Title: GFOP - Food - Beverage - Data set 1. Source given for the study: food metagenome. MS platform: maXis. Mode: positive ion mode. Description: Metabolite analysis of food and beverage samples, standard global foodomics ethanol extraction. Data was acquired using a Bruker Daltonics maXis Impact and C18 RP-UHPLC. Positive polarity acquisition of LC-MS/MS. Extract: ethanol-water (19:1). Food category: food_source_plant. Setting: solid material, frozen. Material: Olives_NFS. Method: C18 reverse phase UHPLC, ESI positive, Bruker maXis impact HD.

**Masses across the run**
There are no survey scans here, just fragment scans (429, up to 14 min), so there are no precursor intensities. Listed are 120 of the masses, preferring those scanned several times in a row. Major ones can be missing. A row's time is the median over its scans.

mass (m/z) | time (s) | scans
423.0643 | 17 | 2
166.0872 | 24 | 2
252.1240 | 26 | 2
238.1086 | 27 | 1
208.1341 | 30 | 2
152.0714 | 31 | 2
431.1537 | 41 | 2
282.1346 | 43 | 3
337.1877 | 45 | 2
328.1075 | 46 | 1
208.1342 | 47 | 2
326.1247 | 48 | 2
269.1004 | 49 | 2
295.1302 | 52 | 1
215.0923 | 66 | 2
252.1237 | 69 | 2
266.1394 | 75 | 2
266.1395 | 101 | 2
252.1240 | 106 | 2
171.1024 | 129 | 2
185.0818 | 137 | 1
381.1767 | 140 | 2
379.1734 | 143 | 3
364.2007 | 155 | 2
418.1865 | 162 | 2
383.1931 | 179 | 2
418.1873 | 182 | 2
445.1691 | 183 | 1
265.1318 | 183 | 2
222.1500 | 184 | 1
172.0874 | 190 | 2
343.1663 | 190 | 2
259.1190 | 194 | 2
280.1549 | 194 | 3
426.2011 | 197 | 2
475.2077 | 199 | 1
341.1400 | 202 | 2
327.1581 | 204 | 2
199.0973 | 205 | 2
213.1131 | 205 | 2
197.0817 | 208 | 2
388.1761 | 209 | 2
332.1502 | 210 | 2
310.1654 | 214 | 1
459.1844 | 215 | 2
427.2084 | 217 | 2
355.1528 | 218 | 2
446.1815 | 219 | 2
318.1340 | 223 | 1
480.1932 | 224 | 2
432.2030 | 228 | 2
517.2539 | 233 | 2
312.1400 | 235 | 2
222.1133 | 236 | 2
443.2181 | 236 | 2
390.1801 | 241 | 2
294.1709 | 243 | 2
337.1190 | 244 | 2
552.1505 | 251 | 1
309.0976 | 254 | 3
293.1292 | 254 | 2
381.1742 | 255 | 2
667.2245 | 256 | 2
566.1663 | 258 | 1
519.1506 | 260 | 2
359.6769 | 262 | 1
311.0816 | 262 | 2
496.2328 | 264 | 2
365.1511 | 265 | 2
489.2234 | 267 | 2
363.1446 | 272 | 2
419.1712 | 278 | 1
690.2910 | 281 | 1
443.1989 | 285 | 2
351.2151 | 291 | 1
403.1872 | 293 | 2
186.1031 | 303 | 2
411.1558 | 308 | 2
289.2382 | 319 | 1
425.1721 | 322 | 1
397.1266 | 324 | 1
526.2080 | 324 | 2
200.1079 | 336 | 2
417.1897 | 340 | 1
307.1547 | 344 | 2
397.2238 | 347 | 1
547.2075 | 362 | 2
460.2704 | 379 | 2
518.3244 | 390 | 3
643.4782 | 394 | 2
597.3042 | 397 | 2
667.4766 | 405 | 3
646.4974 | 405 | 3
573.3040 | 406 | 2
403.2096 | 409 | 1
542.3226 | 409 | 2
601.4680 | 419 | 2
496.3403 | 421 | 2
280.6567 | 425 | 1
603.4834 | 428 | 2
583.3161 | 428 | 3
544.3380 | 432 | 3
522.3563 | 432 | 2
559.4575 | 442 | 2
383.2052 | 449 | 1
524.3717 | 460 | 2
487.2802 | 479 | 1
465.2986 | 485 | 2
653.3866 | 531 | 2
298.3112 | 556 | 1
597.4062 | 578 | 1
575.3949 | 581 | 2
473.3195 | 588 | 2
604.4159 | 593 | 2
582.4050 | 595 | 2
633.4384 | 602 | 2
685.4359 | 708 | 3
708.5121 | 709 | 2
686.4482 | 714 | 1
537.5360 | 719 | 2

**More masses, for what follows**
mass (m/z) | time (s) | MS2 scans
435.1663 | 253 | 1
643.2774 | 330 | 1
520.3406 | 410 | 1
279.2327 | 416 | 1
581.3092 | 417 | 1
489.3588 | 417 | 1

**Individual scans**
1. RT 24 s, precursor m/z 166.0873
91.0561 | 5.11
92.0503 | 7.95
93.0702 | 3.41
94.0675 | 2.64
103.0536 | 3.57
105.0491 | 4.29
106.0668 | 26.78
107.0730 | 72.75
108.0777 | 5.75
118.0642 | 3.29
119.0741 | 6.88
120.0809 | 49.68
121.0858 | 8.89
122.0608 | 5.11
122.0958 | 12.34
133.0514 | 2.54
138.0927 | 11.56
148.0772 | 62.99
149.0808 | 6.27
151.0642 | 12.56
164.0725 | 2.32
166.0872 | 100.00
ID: C9H12NO2+; most likely C9H11NO2 as [M+H]+. No structure assigned. (p = 0.99).
Annotated peaks:
m/z 92.0503 C6H6N+ (loss of C3H6O2)
m/z 93.0702 C7H9+ (loss of C2H3NO2)
m/z 107.0730 C7H9N+•
m/z 120.0809 C8H10N+ (loss of CH2O2)
m/z 122.0608 C7H8NO+ (loss of C2H4O)
m/z 138.0927 C8H12NO+ (loss of CO)
m/z 148.0772 C9H10NO+ (loss of H2O)
m/z 151.0642 C8H9NO2+•
m/z 166.0872 C9H12NO2+ (precursor)

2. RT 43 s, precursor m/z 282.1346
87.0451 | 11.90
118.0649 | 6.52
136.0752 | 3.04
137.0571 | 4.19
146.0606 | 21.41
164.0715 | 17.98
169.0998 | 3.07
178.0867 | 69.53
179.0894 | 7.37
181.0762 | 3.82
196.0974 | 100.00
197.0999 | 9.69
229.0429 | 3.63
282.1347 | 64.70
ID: C14H20NO5+; most likely C14H19NO5 as [M+H]+. No structure assigned. (p = 0.73).
Annotated peaks:
m/z 87.0451 C4H7O2+ (loss of C10H13NO3)
m/z 118.0649 C8H8N+ (loss of C6H12O5)
m/z 146.0606 C9H8NO+ (loss of C5H12O4)
m/z 164.0715 C9H10NO2+ (loss of C5H10O3)
m/z 178.0867 C10H12NO2+ (loss of C4H8O3)
m/z 196.0974 C10H14NO3+ (loss of C4H6O2)
m/z 282.1347 C14H20NO5+ (precursor)
Ranked candidates for C14H19NO5 [M+H]+:
52% Sanfetrinem, COC1CCCC2C1=C(C(=O)O)N1C(=O)C(C(C)O)C21
8% COC1CCC2C(=C(C(=O)O)N3C(=O)C(C(C)O)C23)C1
40% not listed

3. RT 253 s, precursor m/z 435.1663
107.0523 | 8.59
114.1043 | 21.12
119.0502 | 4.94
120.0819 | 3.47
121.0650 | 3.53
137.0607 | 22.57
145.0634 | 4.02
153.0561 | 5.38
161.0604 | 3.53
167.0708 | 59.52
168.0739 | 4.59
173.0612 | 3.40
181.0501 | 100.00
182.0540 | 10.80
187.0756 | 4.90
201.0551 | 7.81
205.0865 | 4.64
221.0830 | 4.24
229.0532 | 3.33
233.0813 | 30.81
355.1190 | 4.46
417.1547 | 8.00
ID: [M+H]+ of C22H26O9; a weak lead is Ciwujiatone, COc1cc(C(=O)C2COC(c3cc(OC)c(O)c(OC)c3)C2CO)cc(OC)c1O or something close to it. (p = 0.51).
Annotated peaks:
m/z 119.0502 C8H7O+
m/z 153.0561 C8H9O3+
m/z 167.0708 C9H11O3+
m/z 181.0501 C9H9O4+
m/z 187.0756 C12H11O2+
m/z 201.0551 C12H9O3+
m/z 205.0865 C12H13O3+
m/z 221.0830 C12H13O4+
m/z 233.0813 C13H13O4+
m/z 355.1190 C20H19O6+
m/z 417.1547 C22H25O8+ (loss of H2O)
Ranked candidates for C22H26O9 [M+H]+:
34% Ciwujiatone, COc1cc(C(=O)C2COC(c3cc(OC)c(O)c(OC)c3)C2CO)cc(OC)c1O
3% COc1cc(C2OCC3C2COC3(O)c2cc(OC)c(O)c(OC)c2)cc(OC)c1O (in silico)
63% not listed

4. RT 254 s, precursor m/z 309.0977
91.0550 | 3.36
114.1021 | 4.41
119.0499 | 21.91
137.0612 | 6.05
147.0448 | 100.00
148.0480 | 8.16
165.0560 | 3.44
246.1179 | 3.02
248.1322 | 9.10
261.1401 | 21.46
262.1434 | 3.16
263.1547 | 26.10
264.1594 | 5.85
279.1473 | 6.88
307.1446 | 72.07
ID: C15H17O7+; most likely C15H16O7 as [M+H]+. No structure assigned. (p = 0.82). Class: Cinnamic acids and derivatives.
Annotated peaks:
m/z 119.0499 C8H7O+ (loss of C7H10O6)
m/z 147.0448 C9H7O2+ (loss of C6H10O5)

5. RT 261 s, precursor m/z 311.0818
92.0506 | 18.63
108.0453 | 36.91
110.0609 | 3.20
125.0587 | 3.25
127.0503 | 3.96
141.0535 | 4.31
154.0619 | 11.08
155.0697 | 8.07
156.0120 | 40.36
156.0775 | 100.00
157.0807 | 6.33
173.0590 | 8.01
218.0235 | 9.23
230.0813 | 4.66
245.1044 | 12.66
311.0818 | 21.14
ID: [M+H]+ of C12H14N4O4S, probably Sulfadimethoxine, COc1cc(NS(=O)(=O)c2ccc(N)cc2)nc(OC)n1. (p = 0.79).
Annotated peaks:
m/z 92.0506 C6H6N+
m/z 108.0453 C6H6NO+
m/z 154.0619 C6H8N3O2+ (loss of C6H7NO2S)
m/z 156.0120 C6H6NO2S+ (loss of C6H9N3O2)
m/z 156.0775 C6H10N3O2+ (loss of C6H5NO2S)
m/z 218.0235 C6H8N3O4S+ (loss of C6H7N)
m/z 245.1044 C12H13N4O2+ (loss of H2O2S)
m/z 311.0818 C12H15N4O4S+ (precursor)
Ranked candidates for C12H14N4O4S [M+H]+:
79% Sulfadimethoxine, COc1cc(NS(=O)(=O)c2ccc(N)cc2)nc(OC)n1
9% sulphamoprine, COc1cc(OC)nc(NS(=O)(=O)c2ccc(N)cc2)n1
5% Sulfadoxine, COc1ncnc(NS(=O)(=O)c2ccc(N)cc2)c1OC
7% not listed

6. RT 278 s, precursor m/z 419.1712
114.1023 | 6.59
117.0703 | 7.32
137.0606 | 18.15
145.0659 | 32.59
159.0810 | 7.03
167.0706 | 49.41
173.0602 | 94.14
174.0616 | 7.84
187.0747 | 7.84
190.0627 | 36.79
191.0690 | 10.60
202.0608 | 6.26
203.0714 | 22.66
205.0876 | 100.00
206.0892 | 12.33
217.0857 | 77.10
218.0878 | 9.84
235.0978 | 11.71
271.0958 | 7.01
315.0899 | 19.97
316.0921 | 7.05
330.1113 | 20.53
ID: [M+H]+ of C22H26O8: syringaresinol, COc1cc(C2OCC3C(c4cc(OC)c(O)c(OC)c4)OCC23)cc(OC)c1O, or an isomer much like it. (p = 0.91). Class: Furanoid lignans.
Annotated peaks:
m/z 117.0703 C9H9+
m/z 145.0659 C10H9O+
m/z 159.0810 C11H11O+
m/z 167.0706 C9H11O3+
m/z 173.0602 C11H9O2+
m/z 190.0627 C11H10O3+•
m/z 203.0714 C12H11O3+
m/z 205.0876 C12H13O3+
m/z 235.0978 C13H15O4+ (loss of C9H12O4)
m/z 330.1113 C18H18O6+•
Ranked candidates for C22H26O8 [M+H]+:
43% syringaresinol, COc1cc(C2OCC3C(c4cc(OC)c(O)c(OC)c4)OCC23)cc(OC)c1O
5% COc1cc(O)cc(OC)c1C1OCC2C(c3c(OC)cc(O)cc3OC)OCC12
52% not listed

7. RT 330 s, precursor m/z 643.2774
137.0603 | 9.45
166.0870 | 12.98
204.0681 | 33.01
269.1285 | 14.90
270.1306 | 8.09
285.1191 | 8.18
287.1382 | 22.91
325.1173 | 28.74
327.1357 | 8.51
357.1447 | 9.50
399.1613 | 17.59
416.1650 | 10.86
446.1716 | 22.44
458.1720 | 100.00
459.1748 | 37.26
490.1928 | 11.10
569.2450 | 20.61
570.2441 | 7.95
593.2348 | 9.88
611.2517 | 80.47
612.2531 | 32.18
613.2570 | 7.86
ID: [M+H]+ of C35H38N4O8. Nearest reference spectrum Ep-PxB-6, C=CC1=C(C)C(=Cc2[nH]c(C3c4[nH]c(Cc5[nH]c(C=O)c(C)c5CCO)c(C)c4C(=O)C3C(=O)OC)c(CCC(=O)O)c2C)NC1=O; the fit is partial, so an isomer is as likely.
Annotated peaks:
m/z 166.0870 C9H12NO2+
m/z 269.1285 C13H19NO5+•
m/z 287.1382 C13H21NO6+•
m/z 327.1357 C18H19N2O4+
m/z 399.1613 C26H23O4+
m/z 458.1720 C26H24N3O5+ (loss of C9H15NO3)
m/z 490.1928 C31H26N2O4+•
m/z 611.2517 C34H35N4O7+ (loss of CH4O)

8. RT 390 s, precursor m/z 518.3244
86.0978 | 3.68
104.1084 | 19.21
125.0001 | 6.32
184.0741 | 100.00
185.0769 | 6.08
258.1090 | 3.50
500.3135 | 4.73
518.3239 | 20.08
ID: Fragments are those of a lysophosphatidylcholine. Mass fits LPC 18:3, C26H48NO7P, as [M+H]+.
Annotated peaks:
m/z 104.1084 C5H14NO+
m/z 125.0001 C2H6O4P+
m/z 184.0741 C5H15NO4P+
m/z 518.3239 C26H49NO7P+ (precursor)

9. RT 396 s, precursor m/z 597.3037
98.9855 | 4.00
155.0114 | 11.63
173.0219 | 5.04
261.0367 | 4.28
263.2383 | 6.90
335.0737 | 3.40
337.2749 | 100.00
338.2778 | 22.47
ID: Tentatively the lipid LPI 18:2 (C27H49O12P, [M+H]+). (p = 0.67).
Annotated peaks:
m/z 155.0114 C3H8O5P+
m/z 173.0219 C3H10O6P+
m/z 263.2383 C18H31O+
m/z 337.2749 C21H37O3+

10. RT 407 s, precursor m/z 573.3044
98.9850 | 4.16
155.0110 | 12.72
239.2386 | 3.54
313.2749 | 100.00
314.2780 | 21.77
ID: Likely the lipid LPI 16:0 (C25H49O12P, [M+H]+). (p = 0.90).
Annotated peaks:
m/z 98.9850 H4O4P+
m/z 155.0110 C3H8O5P+
m/z 313.2749 C19H37O3+

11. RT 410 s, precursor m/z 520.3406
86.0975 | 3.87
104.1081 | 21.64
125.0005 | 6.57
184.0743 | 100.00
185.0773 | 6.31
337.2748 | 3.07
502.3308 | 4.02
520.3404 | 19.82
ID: Fragments are those of a lysophosphatidylcholine. Mass fits LPC 18:2, C26H50NO7P, as [M+H]+. The chain is known only by its carbons and double bonds.
Annotated peaks:
m/z 104.1081 C5H14NO+
m/z 125.0005 C2H6O4P+
m/z 184.0743 C5H15NO4P+
m/z 502.3308 C26H49NO6P+ (loss of H2O)
m/z 520.3404 C26H51NO7P+ (precursor)

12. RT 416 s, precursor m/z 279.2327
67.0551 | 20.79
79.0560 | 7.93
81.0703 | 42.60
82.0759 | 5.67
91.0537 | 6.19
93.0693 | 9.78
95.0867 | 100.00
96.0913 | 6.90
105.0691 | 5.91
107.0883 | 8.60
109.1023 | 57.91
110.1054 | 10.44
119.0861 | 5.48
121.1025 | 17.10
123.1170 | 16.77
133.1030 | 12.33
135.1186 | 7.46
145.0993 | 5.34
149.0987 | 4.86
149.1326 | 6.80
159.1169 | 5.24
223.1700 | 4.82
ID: Likely the lipid FA 18:3 (C18H30O2, [M+H]+). (p = 0.81).
Annotated peaks:
m/z 67.0551 C5H7+
m/z 81.0703 C6H9+ (loss of C12H22O2)
m/z 95.0867 C7H11+ (loss of C11H20O2)
m/z 109.1023 C8H13+ (loss of C10H18O2)
m/z 119.0861 C9H11+ (loss of C9H20O2)
m/z 121.1025 C9H13+ (loss of C9H18O2)
m/z 123.1170 C9H15+ (loss of C9H16O2)
m/z 135.1186 C10H15+ (loss of C8H16O2)
m/z 149.1326 C11H17+ (loss of C7H14O2)
m/z 223.1700 C14H23O2+ (loss of C4H8)

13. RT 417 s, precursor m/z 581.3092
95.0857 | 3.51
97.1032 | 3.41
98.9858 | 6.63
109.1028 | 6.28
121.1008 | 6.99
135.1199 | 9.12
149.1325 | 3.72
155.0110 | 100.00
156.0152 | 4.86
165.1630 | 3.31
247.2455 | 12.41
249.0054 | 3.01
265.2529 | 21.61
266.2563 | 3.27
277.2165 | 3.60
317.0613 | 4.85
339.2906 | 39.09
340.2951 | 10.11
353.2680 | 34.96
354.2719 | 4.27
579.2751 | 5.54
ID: Tentatively the lipid LPI 18:1 (C27H51O12P, [M+H-H2O]+). This ion alone may not settle the call. (p = 0.58).
Annotated peaks:
m/z 155.0110 C3H8O5P+
m/z 265.2529 C18H33O+
m/z 339.2906 C21H39O3+

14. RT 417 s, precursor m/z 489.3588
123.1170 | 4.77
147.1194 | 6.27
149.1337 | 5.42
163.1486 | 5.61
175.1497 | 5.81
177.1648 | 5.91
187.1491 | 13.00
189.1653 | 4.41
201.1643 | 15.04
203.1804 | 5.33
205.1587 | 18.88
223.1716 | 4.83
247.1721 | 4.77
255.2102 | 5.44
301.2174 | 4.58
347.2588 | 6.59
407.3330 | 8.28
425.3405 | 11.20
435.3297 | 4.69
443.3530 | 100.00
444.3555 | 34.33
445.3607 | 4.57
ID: [M+H]+ of C30H48O5; a weak lead is Asiatic Acid, CC1CCC2(C(=O)O)CCC3(C)C(=CCC4C5(C)CC(O)C(O)C(C)(CO)C5CCC43C)C2C1C or something close to it. (p = 0.59).
Annotated peaks:
m/z 123.1170 C9H15+
m/z 149.1337 C11H17+
m/z 163.1486 C12H19+
m/z 175.1497 C13H19+
m/z 177.1648 C13H21+
m/z 187.1491 C14H19+
m/z 189.1653 C14H21+
m/z 201.1643 C15H21+
m/z 203.1804 C15H23+
m/z 223.1716 C14H23O2+
m/z 301.2174 C20H29O2+ (loss of C10H20O3)
m/z 347.2588 C22H35O3+ (loss of C8H14O2)
m/z 407.3330 C29H43O+
m/z 435.3297 C30H43O2+ (loss of 3 H2O)
m/z 443.3530 C29H47O3+ (loss of CH2O2)
Ranked candidates for C30H48O5 [M+H]+:
27% Asiatic Acid, CC1CCC2(C(=O)O)CCC3(C)C(=CCC4C5(C)CC(O)C(O)C(C)(CO)C5CCC43C)C2C1C
22% bayogenin, CC1(C)CCC2(C(=O)O)CCC3(C)C(=CCC4C5(C)CC(O)C(O)C(C)(CO)C5CCC43C)C2C1
17% euscaphic acid, CC1CCC2(C(=O)O)CCC3(C)C(=CCC4C5(C)CC(O)C(O)C(C)(C)C5CCC43C)C2C1(C)O
4% CC1C(O)CC2(C(=O)O)CCC3(C)C(=CCC4C5(C)CC(O)C(O)C(C)(C)C5CCC43C)C2C1C
30% not listed

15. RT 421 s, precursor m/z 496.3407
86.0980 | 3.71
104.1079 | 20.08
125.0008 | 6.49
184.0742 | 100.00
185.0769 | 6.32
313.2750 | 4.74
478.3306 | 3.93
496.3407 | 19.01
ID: lysophosphatidylcholine; LPC 16:0; C24H50NO7P; [M+H]+.
Annotated peaks:
m/z 104.1079 C5H14NO+
m/z 125.0008 C2H6O4P+
m/z 184.0742 C5H15NO4P+
m/z 313.2750 C19H37O3+ (loss of C5H14NO4P)
m/z 496.3407 C24H51NO7P+ (precursor)

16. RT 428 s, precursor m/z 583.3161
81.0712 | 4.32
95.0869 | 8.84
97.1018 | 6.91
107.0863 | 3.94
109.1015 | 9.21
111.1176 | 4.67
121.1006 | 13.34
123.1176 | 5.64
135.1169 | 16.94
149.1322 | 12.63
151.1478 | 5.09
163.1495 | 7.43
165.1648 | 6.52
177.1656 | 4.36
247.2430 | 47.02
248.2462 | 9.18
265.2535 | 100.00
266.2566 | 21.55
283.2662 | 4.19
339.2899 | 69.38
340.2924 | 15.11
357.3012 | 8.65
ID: C27H51O11S+; most likely C27H50O11S as [M+H]+. No structure assigned. (p = 0.93).
Annotated peaks:
m/z 81.0712 C6H9+
m/z 95.0869 C7H11+
m/z 97.1018 C7H13+
m/z 109.1015 C8H13+
m/z 111.1176 C8H15+
m/z 123.1176 C9H15+
m/z 135.1169 C10H15+
m/z 163.1495 C12H19+
m/z 165.1648 C12H21+
m/z 177.1656 C13H21+
m/z 247.2430 C18H31+
m/z 265.2535 C18H33O+
m/z 283.2662 C18H35O2+
m/z 339.2899 C21H39O3+
m/z 357.3012 C21H41O4+

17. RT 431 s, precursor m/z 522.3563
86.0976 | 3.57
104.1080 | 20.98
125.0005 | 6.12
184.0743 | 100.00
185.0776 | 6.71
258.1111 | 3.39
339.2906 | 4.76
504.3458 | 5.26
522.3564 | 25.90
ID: lysophosphatidylcholine; LPC 18:1; C26H52NO7P; [M+H]+.
Annotated peaks:
m/z 104.1080 C5H14NO+
m/z 125.0005 C2H6O4P+
m/z 184.0743 C5H15NO4P+
m/z 339.2906 C21H39O3+ (loss of C5H14NO4P)
m/z 504.3458 C26H51NO6P+ (loss of H2O)
m/z 522.3564 C26H53NO7P+ (precursor)

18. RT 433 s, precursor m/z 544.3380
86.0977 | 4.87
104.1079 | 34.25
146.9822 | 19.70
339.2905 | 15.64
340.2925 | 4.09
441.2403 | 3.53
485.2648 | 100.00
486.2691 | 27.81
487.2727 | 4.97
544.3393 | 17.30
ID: Elutes with scan 17, and together they fit one molecule, C26H52NO7P, as [M+H]+ there and [M+Na]+ here. C26H52NO7P, [M+Na]+: LPC 18:1 or an isomer (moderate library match). Double-bond position and branching are not determined.
Annotated peaks:
m/z 86.0977 C5H12N+
m/z 104.1079 C5H14NO+
m/z 146.9822 C2H5NaO4P+
m/z 441.2403 C21H39NaO6P+ (loss of C5H13NO)
m/z 485.2648 C23H43NaO7P+ (loss of C3H9N)
m/z 544.3393 C26H52NNaO7P+ (precursor)

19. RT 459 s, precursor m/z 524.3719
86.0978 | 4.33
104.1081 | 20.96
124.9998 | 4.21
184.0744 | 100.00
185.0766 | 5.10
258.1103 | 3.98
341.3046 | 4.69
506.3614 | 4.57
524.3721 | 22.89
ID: LPC 18:0, C26H54NO7P, [M+H]+; lysophosphatidylcholine by its class-specific fragments.
Annotated peaks:
m/z 86.0978 C5H12N+
m/z 104.1081 C5H14NO+
m/z 124.9998 C2H6O4P+
m/z 184.0744 C5H15NO4P+
m/z 506.3614 C26H53NO6P+ (loss of H2O)
m/z 524.3721 C26H55NO7P+ (precursor)

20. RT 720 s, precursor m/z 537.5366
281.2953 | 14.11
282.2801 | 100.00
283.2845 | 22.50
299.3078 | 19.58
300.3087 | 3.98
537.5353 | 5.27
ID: [M+H]+ of C34H68N2O2; a weak lead is N-[2-(hexadecanoylamino)ethyl]hexadecanamide, CCCCCCCCCCCCCCCC(=O)NCCNC(=O)CCCCCCCCCCCCCCC or something close to it. (p = 0.68). Class: Fatty Acyls.
Annotated peaks:
m/z 281.2953 C18H37N2+
m/z 282.2801 C18H36NO+
m/z 299.3078 C18H39N2O+
m/z 537.5353 C34H69N2O2+ (precursor)

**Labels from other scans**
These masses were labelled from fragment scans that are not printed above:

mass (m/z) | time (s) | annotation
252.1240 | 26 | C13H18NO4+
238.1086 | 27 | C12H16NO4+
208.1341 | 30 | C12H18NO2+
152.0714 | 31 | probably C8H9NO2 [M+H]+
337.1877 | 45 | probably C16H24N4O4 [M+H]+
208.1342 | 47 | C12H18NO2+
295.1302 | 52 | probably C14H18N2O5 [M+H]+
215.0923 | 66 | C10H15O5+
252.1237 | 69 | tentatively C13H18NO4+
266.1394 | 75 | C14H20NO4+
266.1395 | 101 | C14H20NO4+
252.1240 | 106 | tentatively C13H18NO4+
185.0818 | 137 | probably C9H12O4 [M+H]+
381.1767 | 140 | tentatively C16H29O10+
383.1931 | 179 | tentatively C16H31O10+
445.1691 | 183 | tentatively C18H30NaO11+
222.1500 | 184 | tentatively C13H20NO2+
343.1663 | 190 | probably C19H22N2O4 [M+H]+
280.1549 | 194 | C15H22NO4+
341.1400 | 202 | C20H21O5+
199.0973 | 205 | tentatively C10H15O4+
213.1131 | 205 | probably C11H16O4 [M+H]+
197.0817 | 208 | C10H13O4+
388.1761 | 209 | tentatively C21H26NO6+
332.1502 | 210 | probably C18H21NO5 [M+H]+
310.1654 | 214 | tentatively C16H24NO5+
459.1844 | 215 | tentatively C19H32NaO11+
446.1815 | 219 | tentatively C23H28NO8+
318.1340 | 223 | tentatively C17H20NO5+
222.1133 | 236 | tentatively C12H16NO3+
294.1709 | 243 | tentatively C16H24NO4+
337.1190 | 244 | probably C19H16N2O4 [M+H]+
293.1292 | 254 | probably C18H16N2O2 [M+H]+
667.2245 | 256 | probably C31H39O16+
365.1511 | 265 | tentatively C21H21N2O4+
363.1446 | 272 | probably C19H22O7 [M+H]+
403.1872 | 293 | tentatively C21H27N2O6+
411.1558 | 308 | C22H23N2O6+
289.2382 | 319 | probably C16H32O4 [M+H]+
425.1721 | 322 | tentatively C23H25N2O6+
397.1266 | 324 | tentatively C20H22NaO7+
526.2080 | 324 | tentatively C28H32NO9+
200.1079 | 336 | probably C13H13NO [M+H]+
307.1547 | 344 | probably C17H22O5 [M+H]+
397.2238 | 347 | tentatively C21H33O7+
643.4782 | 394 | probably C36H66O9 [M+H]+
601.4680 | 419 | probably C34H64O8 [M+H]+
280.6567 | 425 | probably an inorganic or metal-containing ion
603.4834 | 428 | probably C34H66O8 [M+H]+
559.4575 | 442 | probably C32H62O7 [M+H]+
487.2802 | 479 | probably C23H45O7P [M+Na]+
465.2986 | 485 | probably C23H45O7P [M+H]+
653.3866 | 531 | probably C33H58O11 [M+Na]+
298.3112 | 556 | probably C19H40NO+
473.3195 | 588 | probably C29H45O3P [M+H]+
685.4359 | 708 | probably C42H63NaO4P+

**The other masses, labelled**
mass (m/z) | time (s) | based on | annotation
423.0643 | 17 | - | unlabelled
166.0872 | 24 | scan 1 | probably C9H11NO2 [M+H]+
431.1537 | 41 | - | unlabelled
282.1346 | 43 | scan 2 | probably C14H19NO5 [M+H]+
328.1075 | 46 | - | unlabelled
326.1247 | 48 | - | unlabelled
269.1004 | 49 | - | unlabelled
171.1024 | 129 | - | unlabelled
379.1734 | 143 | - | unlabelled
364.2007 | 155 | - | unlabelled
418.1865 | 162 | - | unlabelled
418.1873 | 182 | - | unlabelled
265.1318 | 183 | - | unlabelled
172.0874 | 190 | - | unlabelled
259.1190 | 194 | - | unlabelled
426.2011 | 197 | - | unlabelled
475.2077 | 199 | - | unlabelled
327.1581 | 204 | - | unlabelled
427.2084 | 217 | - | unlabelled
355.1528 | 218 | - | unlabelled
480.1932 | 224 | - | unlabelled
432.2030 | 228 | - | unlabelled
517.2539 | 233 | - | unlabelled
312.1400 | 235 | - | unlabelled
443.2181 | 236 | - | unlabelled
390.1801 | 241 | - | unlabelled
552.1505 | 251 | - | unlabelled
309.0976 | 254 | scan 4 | probably C15H16O7 [M+H]+
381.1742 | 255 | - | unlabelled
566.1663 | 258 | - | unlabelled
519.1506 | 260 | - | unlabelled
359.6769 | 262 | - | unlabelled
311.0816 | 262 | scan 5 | likely Sulfadimethoxine, C12H14N4O4S [M+H]+, often an added standard
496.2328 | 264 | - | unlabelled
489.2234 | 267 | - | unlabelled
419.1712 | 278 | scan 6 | syringaresinol or an isomer, C22H26O8 [M+H]+
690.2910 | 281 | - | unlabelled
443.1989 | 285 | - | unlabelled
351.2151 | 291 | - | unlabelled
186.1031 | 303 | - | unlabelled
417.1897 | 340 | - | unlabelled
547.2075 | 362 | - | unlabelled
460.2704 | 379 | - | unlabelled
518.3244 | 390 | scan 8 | LPC 18:3, C26H48NO7P [M+H]+
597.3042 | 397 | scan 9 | tentatively LPI 18:2, C27H49O12P [M+H]+
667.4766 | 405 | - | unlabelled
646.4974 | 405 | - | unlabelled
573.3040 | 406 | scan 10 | likely LPI 16:0, C25H49O12P [M+H]+
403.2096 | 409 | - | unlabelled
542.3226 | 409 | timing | probably [M+Na]+ of the molecule that gives 520.3406 (LPC 18:2)
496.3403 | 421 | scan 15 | LPC 16:0, C24H50NO7P [M+H]+
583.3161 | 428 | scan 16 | probably C27H50O11S [M+H]+
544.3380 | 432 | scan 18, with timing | probably [M+Na]+ of the molecule that gives 522.3563 (LPC 18:1)
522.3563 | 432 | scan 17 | LPC 18:1, C26H52NO7P [M+H]+
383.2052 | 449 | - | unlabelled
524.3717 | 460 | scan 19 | LPC 18:0, C26H54NO7P [M+H]+
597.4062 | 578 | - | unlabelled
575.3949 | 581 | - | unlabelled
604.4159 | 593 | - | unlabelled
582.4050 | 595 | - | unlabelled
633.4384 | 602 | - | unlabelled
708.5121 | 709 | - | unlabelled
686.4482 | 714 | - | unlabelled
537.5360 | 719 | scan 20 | tentatively N-[2-(hexadecanoylamino)ethyl]hexadecanamide or an isomer, C34H68N2O2 [M+H]+, usually a lab contaminant
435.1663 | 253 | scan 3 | tentatively Ciwujiatone or an isomer, C22H26O9 [M+H]+
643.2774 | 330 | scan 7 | tentatively Ep-PxB-6 or an isomer, C35H38N4O8 [M+H]+
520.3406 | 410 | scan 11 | LPC 18:2, C26H50NO7P [M+H]+
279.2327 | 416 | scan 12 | likely FA 18:3, C18H30O2 [M+H]+
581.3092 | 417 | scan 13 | tentatively LPI 18:1, C27H51O12P [M+H-H2O]+
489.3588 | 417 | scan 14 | tentatively Asiatic Acid or an isomer, C30H48O5 [M+H]+

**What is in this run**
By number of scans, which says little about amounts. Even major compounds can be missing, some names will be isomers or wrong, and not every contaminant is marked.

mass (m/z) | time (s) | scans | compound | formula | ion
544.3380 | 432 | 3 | LPC 18:1 | C26H52NO7P | probably [M+Na]+
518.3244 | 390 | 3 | LPC 18:3 | C26H48NO7P | [M+H]+
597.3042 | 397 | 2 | tentatively LPI 18:2 | C27H49O12P | [M+H]+
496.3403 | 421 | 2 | LPC 16:0 | C24H50NO7P | [M+H]+
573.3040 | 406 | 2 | likely LPI 16:0 | C25H49O12P | [M+H]+
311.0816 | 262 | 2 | likely Sulfadimethoxine, often an added standard | C12H14N4O4S | [M+H]+
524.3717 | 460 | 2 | LPC 18:0 | C26H54NO7P | [M+H]+
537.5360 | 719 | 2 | tentatively N-[2-(hexadecanoylamino)ethyl]hexadecanamide or an isomer, usually a lab contaminant | C34H68N2O2 | [M+H]+
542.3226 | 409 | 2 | LPC 18:2 | C26H50NO7P | probably [M+Na]+
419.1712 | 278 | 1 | syringaresinol or an isomer | C22H26O8 | [M+H]+
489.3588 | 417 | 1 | tentatively Asiatic Acid or an isomer | C30H48O5 | [M+H]+
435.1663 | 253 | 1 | tentatively Ciwujiatone or an isomer | C22H26O9 | [M+H]+
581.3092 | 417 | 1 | tentatively LPI 18:1 | C27H51O12P | [M+H-H2O]+
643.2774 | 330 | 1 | tentatively Ep-PxB-6 or an isomer | C35H38N4O8 | [M+H]+
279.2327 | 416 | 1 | likely FA 18:3 | C18H30O2 | [M+H]+